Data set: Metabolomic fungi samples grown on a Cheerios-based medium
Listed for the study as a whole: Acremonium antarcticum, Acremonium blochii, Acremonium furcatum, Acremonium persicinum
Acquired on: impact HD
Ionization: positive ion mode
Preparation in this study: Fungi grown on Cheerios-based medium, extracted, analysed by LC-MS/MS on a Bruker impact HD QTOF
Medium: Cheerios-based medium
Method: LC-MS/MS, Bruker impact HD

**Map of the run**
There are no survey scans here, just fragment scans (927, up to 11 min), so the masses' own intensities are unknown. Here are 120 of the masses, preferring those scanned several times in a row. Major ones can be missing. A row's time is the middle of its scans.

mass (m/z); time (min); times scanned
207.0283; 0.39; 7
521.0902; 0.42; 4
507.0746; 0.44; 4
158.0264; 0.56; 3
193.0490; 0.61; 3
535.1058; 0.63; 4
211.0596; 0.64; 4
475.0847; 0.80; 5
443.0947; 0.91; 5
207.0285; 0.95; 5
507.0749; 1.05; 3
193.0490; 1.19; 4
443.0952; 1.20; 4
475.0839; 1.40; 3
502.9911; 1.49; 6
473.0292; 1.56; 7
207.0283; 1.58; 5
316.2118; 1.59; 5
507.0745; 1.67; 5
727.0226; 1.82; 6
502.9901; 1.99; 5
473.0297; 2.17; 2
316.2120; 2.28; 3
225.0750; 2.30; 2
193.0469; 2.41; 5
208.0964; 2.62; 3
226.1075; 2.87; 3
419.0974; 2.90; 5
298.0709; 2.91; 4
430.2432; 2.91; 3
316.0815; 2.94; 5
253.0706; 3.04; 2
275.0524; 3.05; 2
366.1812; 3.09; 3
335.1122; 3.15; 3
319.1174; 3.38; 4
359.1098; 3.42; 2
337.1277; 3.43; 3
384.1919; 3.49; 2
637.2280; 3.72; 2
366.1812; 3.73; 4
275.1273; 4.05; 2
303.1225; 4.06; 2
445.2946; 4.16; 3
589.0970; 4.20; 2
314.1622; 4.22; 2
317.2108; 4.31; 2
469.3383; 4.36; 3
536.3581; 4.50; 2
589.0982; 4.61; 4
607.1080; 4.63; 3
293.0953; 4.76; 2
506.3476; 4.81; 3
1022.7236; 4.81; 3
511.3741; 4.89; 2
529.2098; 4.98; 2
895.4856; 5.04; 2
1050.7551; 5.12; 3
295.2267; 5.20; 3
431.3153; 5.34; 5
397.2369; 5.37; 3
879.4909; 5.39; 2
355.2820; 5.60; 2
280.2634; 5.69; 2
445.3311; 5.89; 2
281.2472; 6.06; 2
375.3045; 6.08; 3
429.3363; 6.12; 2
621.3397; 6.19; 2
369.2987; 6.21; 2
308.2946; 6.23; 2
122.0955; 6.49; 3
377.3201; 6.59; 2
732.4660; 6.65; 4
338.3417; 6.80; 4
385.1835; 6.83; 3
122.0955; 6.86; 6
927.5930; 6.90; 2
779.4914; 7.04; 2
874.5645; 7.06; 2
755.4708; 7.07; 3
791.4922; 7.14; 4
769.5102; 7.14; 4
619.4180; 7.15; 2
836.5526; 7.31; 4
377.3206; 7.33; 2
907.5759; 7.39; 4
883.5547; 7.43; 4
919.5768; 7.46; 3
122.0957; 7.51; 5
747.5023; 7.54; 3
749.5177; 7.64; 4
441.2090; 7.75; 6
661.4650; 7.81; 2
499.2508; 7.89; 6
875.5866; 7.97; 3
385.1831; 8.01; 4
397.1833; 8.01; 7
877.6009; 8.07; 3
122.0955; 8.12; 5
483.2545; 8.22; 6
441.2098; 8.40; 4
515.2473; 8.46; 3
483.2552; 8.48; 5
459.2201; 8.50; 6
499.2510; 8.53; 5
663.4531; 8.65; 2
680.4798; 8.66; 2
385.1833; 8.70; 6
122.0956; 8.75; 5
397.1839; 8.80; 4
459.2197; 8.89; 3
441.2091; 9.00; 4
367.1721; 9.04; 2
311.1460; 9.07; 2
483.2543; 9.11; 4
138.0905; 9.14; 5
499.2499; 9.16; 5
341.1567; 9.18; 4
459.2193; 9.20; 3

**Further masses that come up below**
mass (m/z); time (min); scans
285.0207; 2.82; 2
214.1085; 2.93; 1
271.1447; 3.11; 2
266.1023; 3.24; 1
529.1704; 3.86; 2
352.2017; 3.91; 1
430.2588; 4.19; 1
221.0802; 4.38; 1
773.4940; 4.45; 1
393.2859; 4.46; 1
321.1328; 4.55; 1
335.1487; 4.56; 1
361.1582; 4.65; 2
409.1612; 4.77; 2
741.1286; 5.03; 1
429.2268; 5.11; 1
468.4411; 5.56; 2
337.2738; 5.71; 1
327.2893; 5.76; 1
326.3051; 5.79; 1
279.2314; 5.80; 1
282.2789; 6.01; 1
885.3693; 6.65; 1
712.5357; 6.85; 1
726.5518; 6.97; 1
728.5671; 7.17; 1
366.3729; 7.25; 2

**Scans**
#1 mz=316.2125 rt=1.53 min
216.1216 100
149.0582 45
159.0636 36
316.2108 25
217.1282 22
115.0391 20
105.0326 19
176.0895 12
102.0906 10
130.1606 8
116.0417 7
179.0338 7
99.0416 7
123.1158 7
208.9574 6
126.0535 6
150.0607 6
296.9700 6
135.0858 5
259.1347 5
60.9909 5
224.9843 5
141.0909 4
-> [M+H]+ of C16H29NO5; best candidate, uncertain: COC(=O)CCC(=O)OCCN1C(C)(C)CC(O)CC1(C)C. A better scan would help confirm this. (p = 0.67).
Possible structures for C16H29NO5 [M+H]+ (probability):
COC(=O)CCC(=O)OCCN1C(C)(C)CC(O)CC1(C)C 0.67
C=C(CC(=O)OC)OOCCN1C(C)(C)CC(O)CC1(C)C 0.03
something else 0.30
Peak assignments:
60.9909: CHO3+
102.0906: C5H12NO+
105.0326: C7H5O+
115.0391: C5H7O3+
123.1158: C9H15+
126.0535: C6H8NO2+
141.0909: C8H13O2+
149.0582: C9H9O2+
159.0636: C7H11O4+
216.1216: C10H18NO4+
316.2108: C16H30NO5+ (precursor)

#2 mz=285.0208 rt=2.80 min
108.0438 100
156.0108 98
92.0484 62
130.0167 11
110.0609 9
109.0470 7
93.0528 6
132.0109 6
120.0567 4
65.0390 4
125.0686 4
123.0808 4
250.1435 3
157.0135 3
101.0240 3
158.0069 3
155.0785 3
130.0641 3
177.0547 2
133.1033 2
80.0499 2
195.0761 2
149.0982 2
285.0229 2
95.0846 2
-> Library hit: Sulfachloropyridazine; C10H9ClN4O2S; [M+H]+; Nc1ccc(S(=O)(=O)Nc2ccc(Cl)nn2)cc1.
Peak assignments:
65.0390: C5H5+
80.0499: C5H6N+
92.0484: C6H6N+
108.0438: C6H6NO+
130.0167: C4H5ClN3+
156.0108: C6H6NO2S+
285.0229: C10H10ClN4O2S+ (precursor)

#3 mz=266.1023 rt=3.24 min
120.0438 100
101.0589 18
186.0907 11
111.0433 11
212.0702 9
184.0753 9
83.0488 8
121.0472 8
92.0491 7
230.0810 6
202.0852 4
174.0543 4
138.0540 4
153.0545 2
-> Likely 2-(5-carboxypentanoylamino)benzoic acid, O=C(O)CCCCC(=O)Nc1ccccc1C(=O)O (C13H15NO5, [M+H]+). (p = 0.73).
Possible structures for C13H15NO5 [M+H]+ (probability):
2-(5-carboxypentanoylamino)benzoic acid, O=C(O)CCCCC(=O)Nc1ccccc1C(=O)O 0.73
something else 0.27
Peak assignments:
83.0488: C5H7O+
92.0491: C6H6N+
101.0589: C5H9O2+
111.0433: C6H7O2+
120.0438: C7H6NO+
184.0753: C12H10NO+
186.0907: C12H12NO+
202.0852: C12H12NO2+
212.0702: C13H10NO2+
230.0810: C13H12NO3+

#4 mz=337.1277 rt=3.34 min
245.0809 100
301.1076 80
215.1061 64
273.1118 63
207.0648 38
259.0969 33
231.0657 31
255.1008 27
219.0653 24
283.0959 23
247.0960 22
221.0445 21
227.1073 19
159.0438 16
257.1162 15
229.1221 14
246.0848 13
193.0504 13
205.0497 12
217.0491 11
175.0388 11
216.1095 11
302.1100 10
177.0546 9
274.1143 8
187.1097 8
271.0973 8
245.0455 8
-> [M+H]+ of C17H20O7; probably COc1c(C)c2c(c(O)c1CC=C(C)C(O)CC(=O)O)C(=O)OC2 or a near isomer. (p = 0.77). Class: Isocoumarans.
Possible structures for C17H20O7 [M+H]+ (probability):
COc1c(C)c2c(c(O)c1CC=C(C)C(O)CC(=O)O)C(=O)OC2 0.10
something else 0.90
Peak assignments:
159.0438: C10H7O2+
175.0388: C10H7O3+
177.0546: C10H9O3+
205.0497: C11H9O4+
207.0648: C11H11O4+
215.1061: C14H15O2+
217.0491: C12H9O4+
219.0653: C12H11O4+
221.0445: C11H9O5+
229.1221: C15H17O2+
245.0809: C14H13O4+
247.0960: C14H15O4+
255.1008: C16H15O3+
257.1162: C16H17O3+
273.1118: C16H17O4+
283.0959: C17H15O4+

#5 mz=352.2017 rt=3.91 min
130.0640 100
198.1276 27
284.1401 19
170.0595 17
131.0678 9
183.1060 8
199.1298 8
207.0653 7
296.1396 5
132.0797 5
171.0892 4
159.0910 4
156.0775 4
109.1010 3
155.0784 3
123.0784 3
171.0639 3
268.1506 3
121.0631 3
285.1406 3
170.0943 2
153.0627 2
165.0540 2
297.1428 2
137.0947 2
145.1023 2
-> Level 3: C21H25N3O2 | [M+H]+ | Deoxybrevianamide E or isomer | C=CC(C)(C)c1[nH]c2ccccc2c1CC1NC(=O)C2CCCN2C1=O.
Peak assignments:
130.0640: C9H8N+
132.0797: C9H10N+
159.0910: C10H11N2+
170.0595: C11H8NO+
198.1276: C14H16N+
296.1396: C17H18N3O2+

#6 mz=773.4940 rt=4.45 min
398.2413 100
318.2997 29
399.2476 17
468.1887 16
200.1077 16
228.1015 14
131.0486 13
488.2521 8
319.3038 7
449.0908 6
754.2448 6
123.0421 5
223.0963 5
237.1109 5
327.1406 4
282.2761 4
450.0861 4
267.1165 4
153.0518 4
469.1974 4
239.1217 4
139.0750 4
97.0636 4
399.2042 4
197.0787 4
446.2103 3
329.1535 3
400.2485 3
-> [2M+Na]+ of C21H33N3O3; best candidate, uncertain: CC(C)(C)C(=O)Nc1cc(NC(=O)C(C)(C)C)cc(NC(=O)C(C)(C)C)c1. Another ion of the same compound would help confirm this. (p = 0.61).
Peak assignments:
131.0486: C9H7O+
228.1015: C14H14NO2+
318.2997: C18H40NO3+

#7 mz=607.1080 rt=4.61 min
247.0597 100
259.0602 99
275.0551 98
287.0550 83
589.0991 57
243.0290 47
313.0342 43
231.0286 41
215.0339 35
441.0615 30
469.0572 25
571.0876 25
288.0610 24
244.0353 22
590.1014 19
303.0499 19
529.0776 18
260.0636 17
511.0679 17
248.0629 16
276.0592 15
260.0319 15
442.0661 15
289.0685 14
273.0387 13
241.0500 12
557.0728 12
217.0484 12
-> Formula C30H22O14, ion [M+H]+. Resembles Xanthoepocin 130120 (COC12OC1(C13OC1(OC)C(=O)c1cc4cc(C)oc(=O)c4c(O)c1C3O)C(O)c1c(cc3cc(C)oc(=O)c3c1O)C2=O) but not peak for peak; possibly an isomer.
Peak assignments:
215.0339: C12H7O4+
217.0484: C12H9O4+
231.0286: C12H7O5+
243.0290: C13H7O5+
247.0597: C13H11O5+
259.0602: C14H11O5+
273.0387: C14H9O6+
275.0551: C14H11O6+
287.0550: C15H11O6+
303.0499: C15H11O7+
313.0342: C16H9O7+
469.0572: C19H17O14+
571.0876: C30H19O12+

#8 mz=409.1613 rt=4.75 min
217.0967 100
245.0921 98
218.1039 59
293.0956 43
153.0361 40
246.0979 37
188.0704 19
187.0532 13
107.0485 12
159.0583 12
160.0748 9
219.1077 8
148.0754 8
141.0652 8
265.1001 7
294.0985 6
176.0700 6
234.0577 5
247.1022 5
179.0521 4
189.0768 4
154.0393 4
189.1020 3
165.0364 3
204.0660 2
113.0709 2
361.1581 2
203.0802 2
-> [M+H]+ of C20H28N2O3S2; a weak lead is bis(methylthio)silvatin, CSC1C(=O)N(C)C(Cc2ccc(OCC=C(C)C)cc2)(SC)C(=O)N1C or something close to it. (p = 0.68).
Peak assignments:
107.0485: C7H7O+
141.0652: C6H9N2O2+
148.0754: C9H10NO+
153.0361: C8H9OS+
159.0583: C6H11N2OS+
160.0748: C10H10NO+
176.0700: C10H10NO2+
179.0521: C10H11OS+
188.0704: C11H10NO2+
217.0967: C12H13N2O2+
218.1039: C12H14N2O2+•
234.0577: C12H12NO2S+
245.0921: C13H13N2O3+
265.1001: C13H17N2O2S+
293.0956: C14H17N2O3S+

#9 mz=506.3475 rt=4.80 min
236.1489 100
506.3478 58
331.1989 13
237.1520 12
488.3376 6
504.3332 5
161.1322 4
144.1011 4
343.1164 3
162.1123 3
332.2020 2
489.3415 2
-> LDGTS 19:5, C29H47NO6, [M+H]+; lyso-DGTS or lyso-DGTA betaine lipid by its class-specific fragments.
Peak assignments:
161.1322: C12H17+
236.1489: C10H22NO5+
488.3376: C29H46NO5+
506.3478: C29H48NO6+ (precursor)

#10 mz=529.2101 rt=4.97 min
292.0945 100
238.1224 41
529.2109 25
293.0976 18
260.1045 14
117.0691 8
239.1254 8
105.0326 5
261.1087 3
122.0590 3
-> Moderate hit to Asperphenamate, N(C(=O)c1ccccc1)C(COC(=O)C(Cc1ccccc1)NC(=O)c1ccccc1)Cc1ccccc1; C32H30N2O4 as [M+Na]+. The formula is firmer than the structure.
Peak assignments:
105.0326: C7H5O+
117.0691: C9H9+
122.0590: C7H8NO+
238.1224: C16H16NO+
260.1045: C16H15NNaO+
529.2109: C32H30N2NaO4+ (precursor)

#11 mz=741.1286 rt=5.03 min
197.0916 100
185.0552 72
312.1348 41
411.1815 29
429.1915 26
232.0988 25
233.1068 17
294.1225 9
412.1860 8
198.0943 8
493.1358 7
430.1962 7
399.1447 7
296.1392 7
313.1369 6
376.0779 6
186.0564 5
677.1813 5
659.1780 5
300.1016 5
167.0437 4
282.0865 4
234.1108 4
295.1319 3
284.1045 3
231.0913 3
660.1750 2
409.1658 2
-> Neutral formula C32H32N6O7S4 ([M+H]+); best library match Preussiadin A 130040, SMILES CC(C)C12C(=O)N3C4Nc5ccccc5C4(C45c6ccccc6NC4N4C(=O)C6(CO)N(C)C(=O)C4(C5O)S6=S)C(O)C3(C(=O)N1C)S2=S. Alternative with the same formula: Leptosin C (CC(C)C12SSC3(C(=O)N1C)C(O)C1(C45c6ccccc6NC4N4C(=O)C6(CO)SSC4(C(=O)N6C)C5O)c4ccccc4NC1N3C2=O).

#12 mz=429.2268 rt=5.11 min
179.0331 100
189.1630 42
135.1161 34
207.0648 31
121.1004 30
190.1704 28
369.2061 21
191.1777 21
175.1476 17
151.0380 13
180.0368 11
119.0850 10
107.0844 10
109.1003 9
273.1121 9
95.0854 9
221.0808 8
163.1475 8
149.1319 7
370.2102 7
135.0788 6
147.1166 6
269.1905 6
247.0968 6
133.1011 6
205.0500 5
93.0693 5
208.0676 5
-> Level 3: C25H32O6 | [M+H]+ | O=C(C)OC1CCC2(C)C(CCC(C)C23Cc2c(O)cc4c(c2O3)COC4=O)C1(C)C or isomer.
Peak assignments:
93.0693: C7H9+
95.0854: C7H11+
107.0844: C8H11+
109.1003: C8H13+
119.0850: C9H11+
121.1004: C9H13+
133.1011: C10H13+
135.1161: C10H15+
147.1166: C11H15+
149.1319: C11H17+
151.0380: C8H7O3+
163.1475: C12H19+
175.1476: C13H19+
179.0331: C9H7O4+
189.1630: C14H21+
190.1704: C14H22+•
207.0648: C11H11O4+
221.0808: C12H13O4+
273.1121: C16H17O4+
369.2061: C23H29O4+

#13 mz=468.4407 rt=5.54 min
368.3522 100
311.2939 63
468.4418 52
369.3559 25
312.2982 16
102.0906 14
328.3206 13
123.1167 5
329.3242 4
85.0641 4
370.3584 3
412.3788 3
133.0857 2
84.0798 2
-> [M+H]+ of C29H57NO3; a weak lead is CCCCCCCCCCCCCCCCCC(=O)OCCN1C(C)(C)CC(O)CC1(C)C or something close to it. (p = 0.63). Class: Fatty Acyls.
Peak assignments:
102.0906: C5H12NO+
123.1167: C9H15+
311.2939: C20H39O2+
328.3206: C20H42NO2+
368.3522: C23H46NO2+
468.4418: C29H58NO3+ (precursor)

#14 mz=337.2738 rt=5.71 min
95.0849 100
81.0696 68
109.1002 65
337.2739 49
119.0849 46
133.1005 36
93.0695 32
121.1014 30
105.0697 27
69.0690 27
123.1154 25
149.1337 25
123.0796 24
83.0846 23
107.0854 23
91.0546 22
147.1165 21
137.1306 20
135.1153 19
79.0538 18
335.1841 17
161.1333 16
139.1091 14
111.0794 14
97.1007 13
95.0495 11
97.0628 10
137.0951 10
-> A weak lead: MG 18:2, C21H38O4, [M+H-H2O]+. (p = 0.57).
Peak assignments:
69.0690: C5H9+
79.0538: C6H7+
81.0696: C6H9+
83.0846: C6H11+
91.0546: C7H7+
93.0695: C7H9+
95.0495: C6H7O+
95.0849: C7H11+
97.1007: C7H13+
105.0697: C8H9+
107.0854: C8H11+
109.1002: C8H13+
111.0794: C7H11O+
119.0849: C9H11+
121.1014: C9H13+
123.0796: C8H11O+
123.1154: C9H15+
133.1005: C10H13+
137.0951: C9H13O+
147.1165: C11H15+
337.2739: C21H37O3+ (precursor)

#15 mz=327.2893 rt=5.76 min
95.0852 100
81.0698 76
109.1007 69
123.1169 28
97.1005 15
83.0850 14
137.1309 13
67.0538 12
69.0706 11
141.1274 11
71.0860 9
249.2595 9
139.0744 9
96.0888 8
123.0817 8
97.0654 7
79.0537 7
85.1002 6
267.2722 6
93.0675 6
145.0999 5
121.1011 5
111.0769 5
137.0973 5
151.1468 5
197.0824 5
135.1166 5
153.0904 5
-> A weak lead: MG 17:0, C20H40O4, [M+H-H2O]+. (p = 0.58).
Peak assignments:
67.0538: C5H7+
69.0706: C5H9+
71.0860: C5H11+
79.0537: C6H7+
81.0698: C6H9+
83.0850: C6H11+
85.1002: C6H13+
95.0852: C7H11+
97.0654: C6H9O+
97.1005: C7H13+
109.1007: C8H13+
121.1011: C9H13+
123.1169: C9H15+
135.1166: C10H15+
139.0744: C8H11O2+
141.1274: C9H17O+
145.0999: C11H13+
151.1468: C11H19+
153.0904: C9H13O2+

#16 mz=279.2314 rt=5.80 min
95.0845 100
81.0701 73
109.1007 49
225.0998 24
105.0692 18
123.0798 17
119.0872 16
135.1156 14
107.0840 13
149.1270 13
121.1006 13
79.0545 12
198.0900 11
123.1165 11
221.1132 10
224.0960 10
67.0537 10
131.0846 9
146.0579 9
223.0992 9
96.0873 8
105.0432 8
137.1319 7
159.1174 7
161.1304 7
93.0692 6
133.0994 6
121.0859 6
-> Likely the lipid FA 18:3 (C18H30O2, [M+H]+). (p = 0.79).
Peak assignments:
67.0537: C5H7+
79.0545: C6H7+
81.0701: C6H9+
93.0692: C7H9+
95.0845: C7H11+
105.0692: C8H9+
109.1007: C8H13+
121.1006: C9H13+
123.0798: C8H11O+
123.1165: C9H15+
131.0846: C10H11+
135.1156: C10H15+
137.1319: C10H17+

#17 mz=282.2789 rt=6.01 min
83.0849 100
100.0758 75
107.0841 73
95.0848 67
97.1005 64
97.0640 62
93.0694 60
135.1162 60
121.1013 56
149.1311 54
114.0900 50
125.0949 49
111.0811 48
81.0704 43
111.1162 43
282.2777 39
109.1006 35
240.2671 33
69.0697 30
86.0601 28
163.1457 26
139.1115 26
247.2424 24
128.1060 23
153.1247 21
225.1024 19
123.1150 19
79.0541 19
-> A weak lead: FA 18:1 amide, C18H35NO, [M+H]+. (p = 0.51).
Peak assignments:
69.0697: C5H9+
79.0541: C6H7+
81.0704: C6H9+
83.0849: C6H11+
86.0601: C4H8NO+
93.0694: C7H9+
95.0848: C7H11+
97.0640: C6H9O+
97.1005: C7H13+
100.0758: C5H10NO+
109.1006: C8H13+
111.1162: C8H15+
114.0900: C6H12NO+
121.1013: C9H13+
125.0949: C8H13O+
128.1060: C7H14NO+
135.1162: C10H15+
139.1115: C9H15O+
149.1311: C11H17+
240.2671: C16H34N+
282.2777: C18H36NO+ (precursor)

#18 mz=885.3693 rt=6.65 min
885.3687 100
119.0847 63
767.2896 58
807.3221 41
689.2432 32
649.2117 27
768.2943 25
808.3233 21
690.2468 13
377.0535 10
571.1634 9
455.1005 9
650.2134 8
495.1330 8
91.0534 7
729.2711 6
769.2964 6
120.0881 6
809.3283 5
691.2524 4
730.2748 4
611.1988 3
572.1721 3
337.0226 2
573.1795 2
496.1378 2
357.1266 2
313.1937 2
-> [M+H]+ of C53H58O8P2; best candidate, uncertain: CC(C)(c1ccccc1)c1ccc(OP2(=O)OCC3(CO2)COP(=O)(Oc2ccc(C(C)(C)c4ccccc4)cc2C(C)(C)c2ccccc2)OC3)c(C(C)(C)c2ccccc2)c1. (p = 0.55).
Possible structures for C53H58O8P2 [M+H]+ (probability):
CC(C)(c1ccccc1)c1ccc(OP2(=O)OCC3(CO2)COP(=O)(Oc2ccc(C(C)(C)c4ccccc4)cc2C(C)(C)c2ccccc2)OC3)c(C(C)(C)c2ccccc2)c1 0.55
something else 0.45
Peak assignments:
91.0534: C7H7+
119.0847: C9H11+
377.0535: C14H19O8P2+
611.1988: C39H32O5P+
729.2711: C41H47O8P2+
807.3221: C47H53O8P2+
808.3233: C47H54O8P2+•
885.3687: C53H59O8P2+ (precursor)

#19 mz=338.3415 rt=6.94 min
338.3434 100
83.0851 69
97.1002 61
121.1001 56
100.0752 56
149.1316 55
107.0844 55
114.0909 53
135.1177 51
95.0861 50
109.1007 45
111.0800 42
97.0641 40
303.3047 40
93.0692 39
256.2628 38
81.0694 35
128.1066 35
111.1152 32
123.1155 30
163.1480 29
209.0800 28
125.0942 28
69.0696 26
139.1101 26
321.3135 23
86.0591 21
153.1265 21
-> C22H43NO, [M+H]+: FA 22:1 amide or an isomer (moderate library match).
Peak assignments:
69.0696: C5H9+
81.0694: C6H9+
83.0851: C6H11+
86.0591: C4H8NO+
93.0692: C7H9+
95.0861: C7H11+
97.0641: C6H9O+
97.1002: C7H13+
100.0752: C5H10NO+
107.0844: C8H11+
109.1007: C8H13+
111.0800: C7H11O+
114.0909: C6H12NO+
121.1001: C9H13+
123.1155: C9H15+
128.1066: C7H14NO+
149.1316: C11H17+
153.1265: C10H17O+
163.1480: C12H19+
303.3047: C22H39+
321.3135: C22H41O+
338.3434: C22H44NO+ (precursor)

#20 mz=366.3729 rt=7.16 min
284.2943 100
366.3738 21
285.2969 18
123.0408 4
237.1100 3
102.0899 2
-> [M+H]+ of C24H47NO; probably N-cyclohexyloctadecanamide, CCCCCCCCCCCCCCCCCC(=O)NC1CCCCC1 or a near isomer. A better scan would help confirm this. (p = 0.73).
Peak assignments:
284.2943: C18H38NO+
366.3738: C24H48NO+ (precursor)

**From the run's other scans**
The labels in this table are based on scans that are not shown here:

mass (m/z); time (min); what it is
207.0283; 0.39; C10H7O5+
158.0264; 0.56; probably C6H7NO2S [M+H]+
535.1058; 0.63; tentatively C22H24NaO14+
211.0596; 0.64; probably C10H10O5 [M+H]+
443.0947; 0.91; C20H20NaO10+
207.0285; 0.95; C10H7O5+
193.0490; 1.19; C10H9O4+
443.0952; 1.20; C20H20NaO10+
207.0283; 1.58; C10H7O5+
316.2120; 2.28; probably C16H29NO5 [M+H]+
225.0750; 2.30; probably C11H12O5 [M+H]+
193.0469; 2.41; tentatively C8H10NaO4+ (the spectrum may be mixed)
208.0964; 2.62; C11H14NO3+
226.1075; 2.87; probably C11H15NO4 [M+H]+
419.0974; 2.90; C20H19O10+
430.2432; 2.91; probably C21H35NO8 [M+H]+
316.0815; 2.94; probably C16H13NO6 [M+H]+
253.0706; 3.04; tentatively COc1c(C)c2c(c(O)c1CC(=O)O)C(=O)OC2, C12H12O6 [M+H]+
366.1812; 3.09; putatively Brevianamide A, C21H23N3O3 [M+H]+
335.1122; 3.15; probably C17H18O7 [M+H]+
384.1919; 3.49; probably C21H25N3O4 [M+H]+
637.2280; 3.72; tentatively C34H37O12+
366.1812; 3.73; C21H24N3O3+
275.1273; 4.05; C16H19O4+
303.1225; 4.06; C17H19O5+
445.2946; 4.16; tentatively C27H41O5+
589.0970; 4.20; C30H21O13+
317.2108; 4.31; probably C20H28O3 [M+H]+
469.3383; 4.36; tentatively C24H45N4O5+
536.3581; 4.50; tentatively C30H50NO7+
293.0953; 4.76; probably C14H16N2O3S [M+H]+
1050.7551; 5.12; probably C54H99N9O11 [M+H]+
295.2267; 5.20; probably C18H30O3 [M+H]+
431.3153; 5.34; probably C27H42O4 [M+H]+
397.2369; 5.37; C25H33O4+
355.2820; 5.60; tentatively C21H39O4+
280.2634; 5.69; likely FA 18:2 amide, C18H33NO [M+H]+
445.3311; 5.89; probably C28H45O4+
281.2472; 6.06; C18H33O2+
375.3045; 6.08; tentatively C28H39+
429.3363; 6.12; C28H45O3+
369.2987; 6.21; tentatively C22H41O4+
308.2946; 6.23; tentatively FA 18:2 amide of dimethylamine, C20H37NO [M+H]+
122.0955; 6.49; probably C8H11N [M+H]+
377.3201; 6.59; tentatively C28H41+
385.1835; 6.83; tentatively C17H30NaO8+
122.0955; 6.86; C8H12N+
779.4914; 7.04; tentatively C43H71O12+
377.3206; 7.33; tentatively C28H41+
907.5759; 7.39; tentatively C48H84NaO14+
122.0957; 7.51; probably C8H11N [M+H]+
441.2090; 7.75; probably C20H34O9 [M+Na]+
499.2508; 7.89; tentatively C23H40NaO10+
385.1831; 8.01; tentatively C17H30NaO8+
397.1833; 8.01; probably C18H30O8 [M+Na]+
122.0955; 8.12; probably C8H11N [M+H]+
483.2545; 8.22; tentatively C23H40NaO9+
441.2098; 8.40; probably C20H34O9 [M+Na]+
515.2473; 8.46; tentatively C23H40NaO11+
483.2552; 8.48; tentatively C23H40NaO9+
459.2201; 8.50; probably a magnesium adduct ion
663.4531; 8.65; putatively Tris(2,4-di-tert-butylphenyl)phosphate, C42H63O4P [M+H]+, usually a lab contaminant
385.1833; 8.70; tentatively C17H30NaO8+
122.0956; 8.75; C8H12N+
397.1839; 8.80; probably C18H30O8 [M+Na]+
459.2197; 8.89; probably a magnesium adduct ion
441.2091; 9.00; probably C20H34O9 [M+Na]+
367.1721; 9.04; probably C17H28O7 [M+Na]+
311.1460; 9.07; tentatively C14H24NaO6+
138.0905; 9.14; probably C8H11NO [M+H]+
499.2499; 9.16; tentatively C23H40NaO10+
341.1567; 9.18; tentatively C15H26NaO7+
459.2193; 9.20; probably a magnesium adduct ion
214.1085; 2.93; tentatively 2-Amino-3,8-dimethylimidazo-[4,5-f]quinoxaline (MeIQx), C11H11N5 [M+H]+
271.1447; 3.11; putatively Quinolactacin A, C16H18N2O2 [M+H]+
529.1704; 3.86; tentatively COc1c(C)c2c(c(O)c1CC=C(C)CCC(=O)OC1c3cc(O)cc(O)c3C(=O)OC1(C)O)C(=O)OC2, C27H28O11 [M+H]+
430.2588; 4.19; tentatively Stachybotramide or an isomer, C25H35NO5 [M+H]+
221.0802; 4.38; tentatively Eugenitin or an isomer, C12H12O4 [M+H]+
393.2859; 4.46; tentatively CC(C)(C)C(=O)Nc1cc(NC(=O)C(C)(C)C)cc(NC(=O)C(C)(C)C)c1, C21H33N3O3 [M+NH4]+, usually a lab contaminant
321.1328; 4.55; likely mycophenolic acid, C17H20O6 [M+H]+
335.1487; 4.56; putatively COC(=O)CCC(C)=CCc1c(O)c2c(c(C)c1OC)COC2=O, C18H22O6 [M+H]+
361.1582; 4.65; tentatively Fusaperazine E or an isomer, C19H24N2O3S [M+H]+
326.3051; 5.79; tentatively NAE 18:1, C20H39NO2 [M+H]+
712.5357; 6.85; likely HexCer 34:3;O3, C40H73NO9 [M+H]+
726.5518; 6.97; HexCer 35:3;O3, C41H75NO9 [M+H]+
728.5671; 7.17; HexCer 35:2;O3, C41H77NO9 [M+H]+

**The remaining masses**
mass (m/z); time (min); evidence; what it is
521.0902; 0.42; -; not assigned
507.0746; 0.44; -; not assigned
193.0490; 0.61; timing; probably [M+H-H2O]+ of the molecule that gives 211.0596 (C10H10O5)
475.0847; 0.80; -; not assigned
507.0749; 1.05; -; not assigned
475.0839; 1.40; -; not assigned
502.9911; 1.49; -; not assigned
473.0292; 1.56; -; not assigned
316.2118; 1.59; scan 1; tentatively COC(=O)CCC(=O)OCCN1C(C)(C)CC(O)CC1(C)C, C16H29NO5 [M+H]+, usually a lab contaminant
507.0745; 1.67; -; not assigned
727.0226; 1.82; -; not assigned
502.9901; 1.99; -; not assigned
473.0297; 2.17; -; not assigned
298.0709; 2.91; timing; probably [M+H-H2O]+ of the molecule that gives 316.0815 (C16H13NO6)
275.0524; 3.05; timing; probably [M+Na]+ of the molecule that gives 253.0706 (tentatively COc1c(C)c2c(c(O)c1CC(=O)O)C(=O)OC2)
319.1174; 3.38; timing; probably [M+H-H2O]+ of the molecule that gives 337.1277 (C17H20O7)
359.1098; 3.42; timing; probably [M+Na]+ of the molecule that gives 337.1277 (C17H20O7)
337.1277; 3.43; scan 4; likely COc1c(C)c2c(c(O)c1CC=C(C)C(O)CC(=O)O)C(=O)OC2 or an isomer, C17H20O7 [M+H]+
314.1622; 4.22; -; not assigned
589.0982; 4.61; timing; probably [M+H-H2O]+ of the molecule that gives 607.1080 (tentatively Xanthoepocin 130120 or an isomer)
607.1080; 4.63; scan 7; tentatively Xanthoepocin 130120 or an isomer, C30H22O14 [M+H]+
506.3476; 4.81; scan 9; LDGTS 19:5, C29H47NO6 [M+H]+
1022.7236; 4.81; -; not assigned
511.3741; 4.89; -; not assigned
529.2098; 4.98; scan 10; tentatively Asperphenamate or an isomer, C32H30N2O4 [M+Na]+
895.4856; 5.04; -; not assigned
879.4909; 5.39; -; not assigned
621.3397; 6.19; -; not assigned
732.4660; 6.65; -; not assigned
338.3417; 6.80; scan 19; tentatively FA 22:1 amide or an isomer, C22H43NO [M+H]+, usually a lab contaminant
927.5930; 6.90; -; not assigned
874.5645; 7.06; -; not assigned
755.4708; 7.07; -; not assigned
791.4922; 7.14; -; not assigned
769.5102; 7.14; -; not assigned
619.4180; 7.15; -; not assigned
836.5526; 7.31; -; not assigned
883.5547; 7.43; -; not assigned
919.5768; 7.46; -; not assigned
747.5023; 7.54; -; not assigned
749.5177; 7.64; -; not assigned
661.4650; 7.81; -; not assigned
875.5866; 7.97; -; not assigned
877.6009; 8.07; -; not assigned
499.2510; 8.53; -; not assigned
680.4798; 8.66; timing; probably [M+NH4]+ of the molecule that gives 663.4531 (putatively Tris(2,4-di-tert-butylphenyl)phosphate), usually a lab contaminant
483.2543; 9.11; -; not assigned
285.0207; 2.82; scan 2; putatively Sulfachloropyridazine, C10H9ClN4O2S [M+H]+, often an added standard
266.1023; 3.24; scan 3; likely 2-(5-carboxypentanoylamino)benzoic acid, C13H15NO5 [M+H]+
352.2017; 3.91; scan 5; tentatively Deoxybrevianamide E or an isomer, C21H25N3O2 [M+H]+
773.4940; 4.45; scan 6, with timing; probably [2M+Na]+ of the molecule that gives 393.2859 (C21H33N3O3), usually a lab contaminant
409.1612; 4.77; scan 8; tentatively bis(methylthio)silvatin or an isomer, C20H28N2O3S2 [M+H]+
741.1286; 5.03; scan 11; putatively Preussiadin A 130040 or an isomer, C32H32N6O7S4 [M+H]+
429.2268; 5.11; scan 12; tentatively CC(=O)OC1CCC2(C)C(CCC(C)C23Cc2c(O)cc4c(c2O3)COC4=O)C1(C)C or an isomer, C25H32O6 [M+H]+
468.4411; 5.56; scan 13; tentatively CCCCCCCCCCCCCCCCCC(=O)OCCN1C(C)(C)CC(O)CC1(C)C or an isomer, C29H57NO3 [M+H]+, usually a lab contaminant
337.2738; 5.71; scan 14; tentatively MG 18:2, C21H38O4 [M+H-H2O]+
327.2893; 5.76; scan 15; tentatively MG 17:0, C20H40O4 [M+H-H2O]+
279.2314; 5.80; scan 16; likely FA 18:3, C18H30O2 [M+H]+
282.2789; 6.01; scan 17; tentatively FA 18:1 amide, C18H35NO [M+H]+, usually a lab contaminant
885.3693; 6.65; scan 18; tentatively CC(C)(c1ccccc1)c1ccc(OP2(=O)OCC3(CO2)COP(=O)(Oc2ccc(C(C)(C)c4ccccc4)cc2C(C)(C)c2ccccc2)OC3)c(C(C)(C)c2ccccc2)c1, C53H58O8P2 [M+H]+, usually a lab contaminant
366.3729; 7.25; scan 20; likely N-cyclohexyloctadecanamide or an isomer, C24H47NO [M+H]+, usually a lab contaminant

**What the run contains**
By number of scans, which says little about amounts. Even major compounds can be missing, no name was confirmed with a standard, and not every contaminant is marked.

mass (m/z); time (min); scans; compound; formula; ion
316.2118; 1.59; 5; tentatively COC(=O)CCC(=O)OCCN1C(C)(C)CC(O)CC1(C)C, usually a lab contaminant; C16H29NO5; [M+H]+
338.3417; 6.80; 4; tentatively FA 22:1 amide or an isomer, usually a lab contaminant; C22H43NO; [M+H]+
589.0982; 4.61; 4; tentatively Xanthoepocin 130120 or an isomer; C30H22O14; probably [M+H-H2O]+
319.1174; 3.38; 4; likely COc1c(C)c2c(c(O)c1CC=C(C)C(O)CC(=O)O)C(=O)OC2 or an isomer; C17H20O7; probably [M+H-H2O]+
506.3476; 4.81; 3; LDGTS 19:5; C29H47NO6; [M+H]+
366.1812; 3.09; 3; putatively Brevianamide A; C21H23N3O3; [M+H]+
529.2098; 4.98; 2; tentatively Asperphenamate or an isomer; C32H30N2O4; [M+Na]+
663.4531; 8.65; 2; putatively Tris(2,4-di-tert-butylphenyl)phosphate, usually a lab contaminant; C42H63O4P; [M+H]+
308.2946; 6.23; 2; tentatively FA 18:2 amide of dimethylamine; C20H37NO; [M+H]+
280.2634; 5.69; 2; likely FA 18:2 amide; C18H33NO; [M+H]+
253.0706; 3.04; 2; tentatively COc1c(C)c2c(c(O)c1CC(=O)O)C(=O)OC2; C12H12O6; [M+H]+
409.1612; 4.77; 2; tentatively bis(methylthio)silvatin or an isomer; C20H28N2O3S2; [M+H]+
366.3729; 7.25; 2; likely N-cyclohexyloctadecanamide or an isomer, usually a lab contaminant; C24H47NO; [M+H]+
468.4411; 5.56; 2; tentatively CCCCCCCCCCCCCCCCCC(=O)OCCN1C(C)(C)CC(O)CC1(C)C or an isomer, usually a lab contaminant; C29H57NO3; [M+H]+
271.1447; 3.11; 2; putatively Quinolactacin A; C16H18N2O2; [M+H]+
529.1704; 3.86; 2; tentatively COc1c(C)c2c(c(O)c1CC=C(C)CCC(=O)OC1c3cc(O)cc(O)c3C(=O)OC1(C)O)C(=O)OC2; C27H28O11; [M+H]+
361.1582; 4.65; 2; tentatively Fusaperazine E or an isomer; C19H24N2O3S; [M+H]+
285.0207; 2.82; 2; putatively Sulfachloropyridazine, often an added standard; C10H9ClN4O2S; [M+H]+
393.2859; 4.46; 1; tentatively CC(C)(C)C(=O)Nc1cc(NC(=O)C(C)(C)C)cc(NC(=O)C(C)(C)C)c1, usually a lab contaminant; C21H33N3O3; [M+NH4]+
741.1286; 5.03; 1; putatively Preussiadin A 130040 or an isomer; C32H32N6O7S4; [M+H]+
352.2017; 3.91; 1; tentatively Deoxybrevianamide E or an isomer; C21H25N3O2; [M+H]+
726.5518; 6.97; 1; HexCer 35:3;O3; C41H75NO9; [M+H]+
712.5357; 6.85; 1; likely HexCer 34:3;O3; C40H73NO9; [M+H]+
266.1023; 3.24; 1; likely 2-(5-carboxypentanoylamino)benzoic acid; C13H15NO5; [M+H]+
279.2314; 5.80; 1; likely FA 18:3; C18H30O2; [M+H]+
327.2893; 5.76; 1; tentatively MG 17:0; C20H40O4; [M+H-H2O]+
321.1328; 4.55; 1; likely mycophenolic acid; C17H20O6; [M+H]+
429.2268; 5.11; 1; tentatively CC(=O)OC1CCC2(C)C(CCC(C)C23Cc2c(O)cc4c(c2O3)COC4=O)C1(C)C or an isomer; C25H32O6; [M+H]+
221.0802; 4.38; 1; tentatively Eugenitin or an isomer; C12H12O4; [M+H]+
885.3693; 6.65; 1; tentatively CC(C)(c1ccccc1)c1ccc(OP2(=O)OCC3(CO2)COP(=O)(Oc2ccc(C(C)(C)c4ccccc4)cc2C(C)(C)c2ccccc2)OC3)c(C(C)(C)c2ccccc2)c1, usually a lab contaminant; C53H58O8P2; [M+H]+
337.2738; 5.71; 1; tentatively MG 18:2; C21H38O4; [M+H-H2O]+
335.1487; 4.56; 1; putatively COC(=O)CCC(C)=CCc1c(O)c2c(c(C)c1OC)COC2=O; C18H22O6; [M+H]+
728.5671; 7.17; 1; HexCer 35:2;O3; C41H77NO9; [M+H]+
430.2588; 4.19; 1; tentatively Stachybotramide or an isomer; C25H35NO5; [M+H]+
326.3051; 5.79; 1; tentatively NAE 18:1; C20H39NO2; [M+H]+
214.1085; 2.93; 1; tentatively 2-Amino-3,8-dimethylimidazo-[4,5-f]quinoxaline (MeIQx); C11H11N5; [M+H]+
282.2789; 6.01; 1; tentatively FA 18:1 amide, usually a lab contaminant; C18H35NO; [M+H]+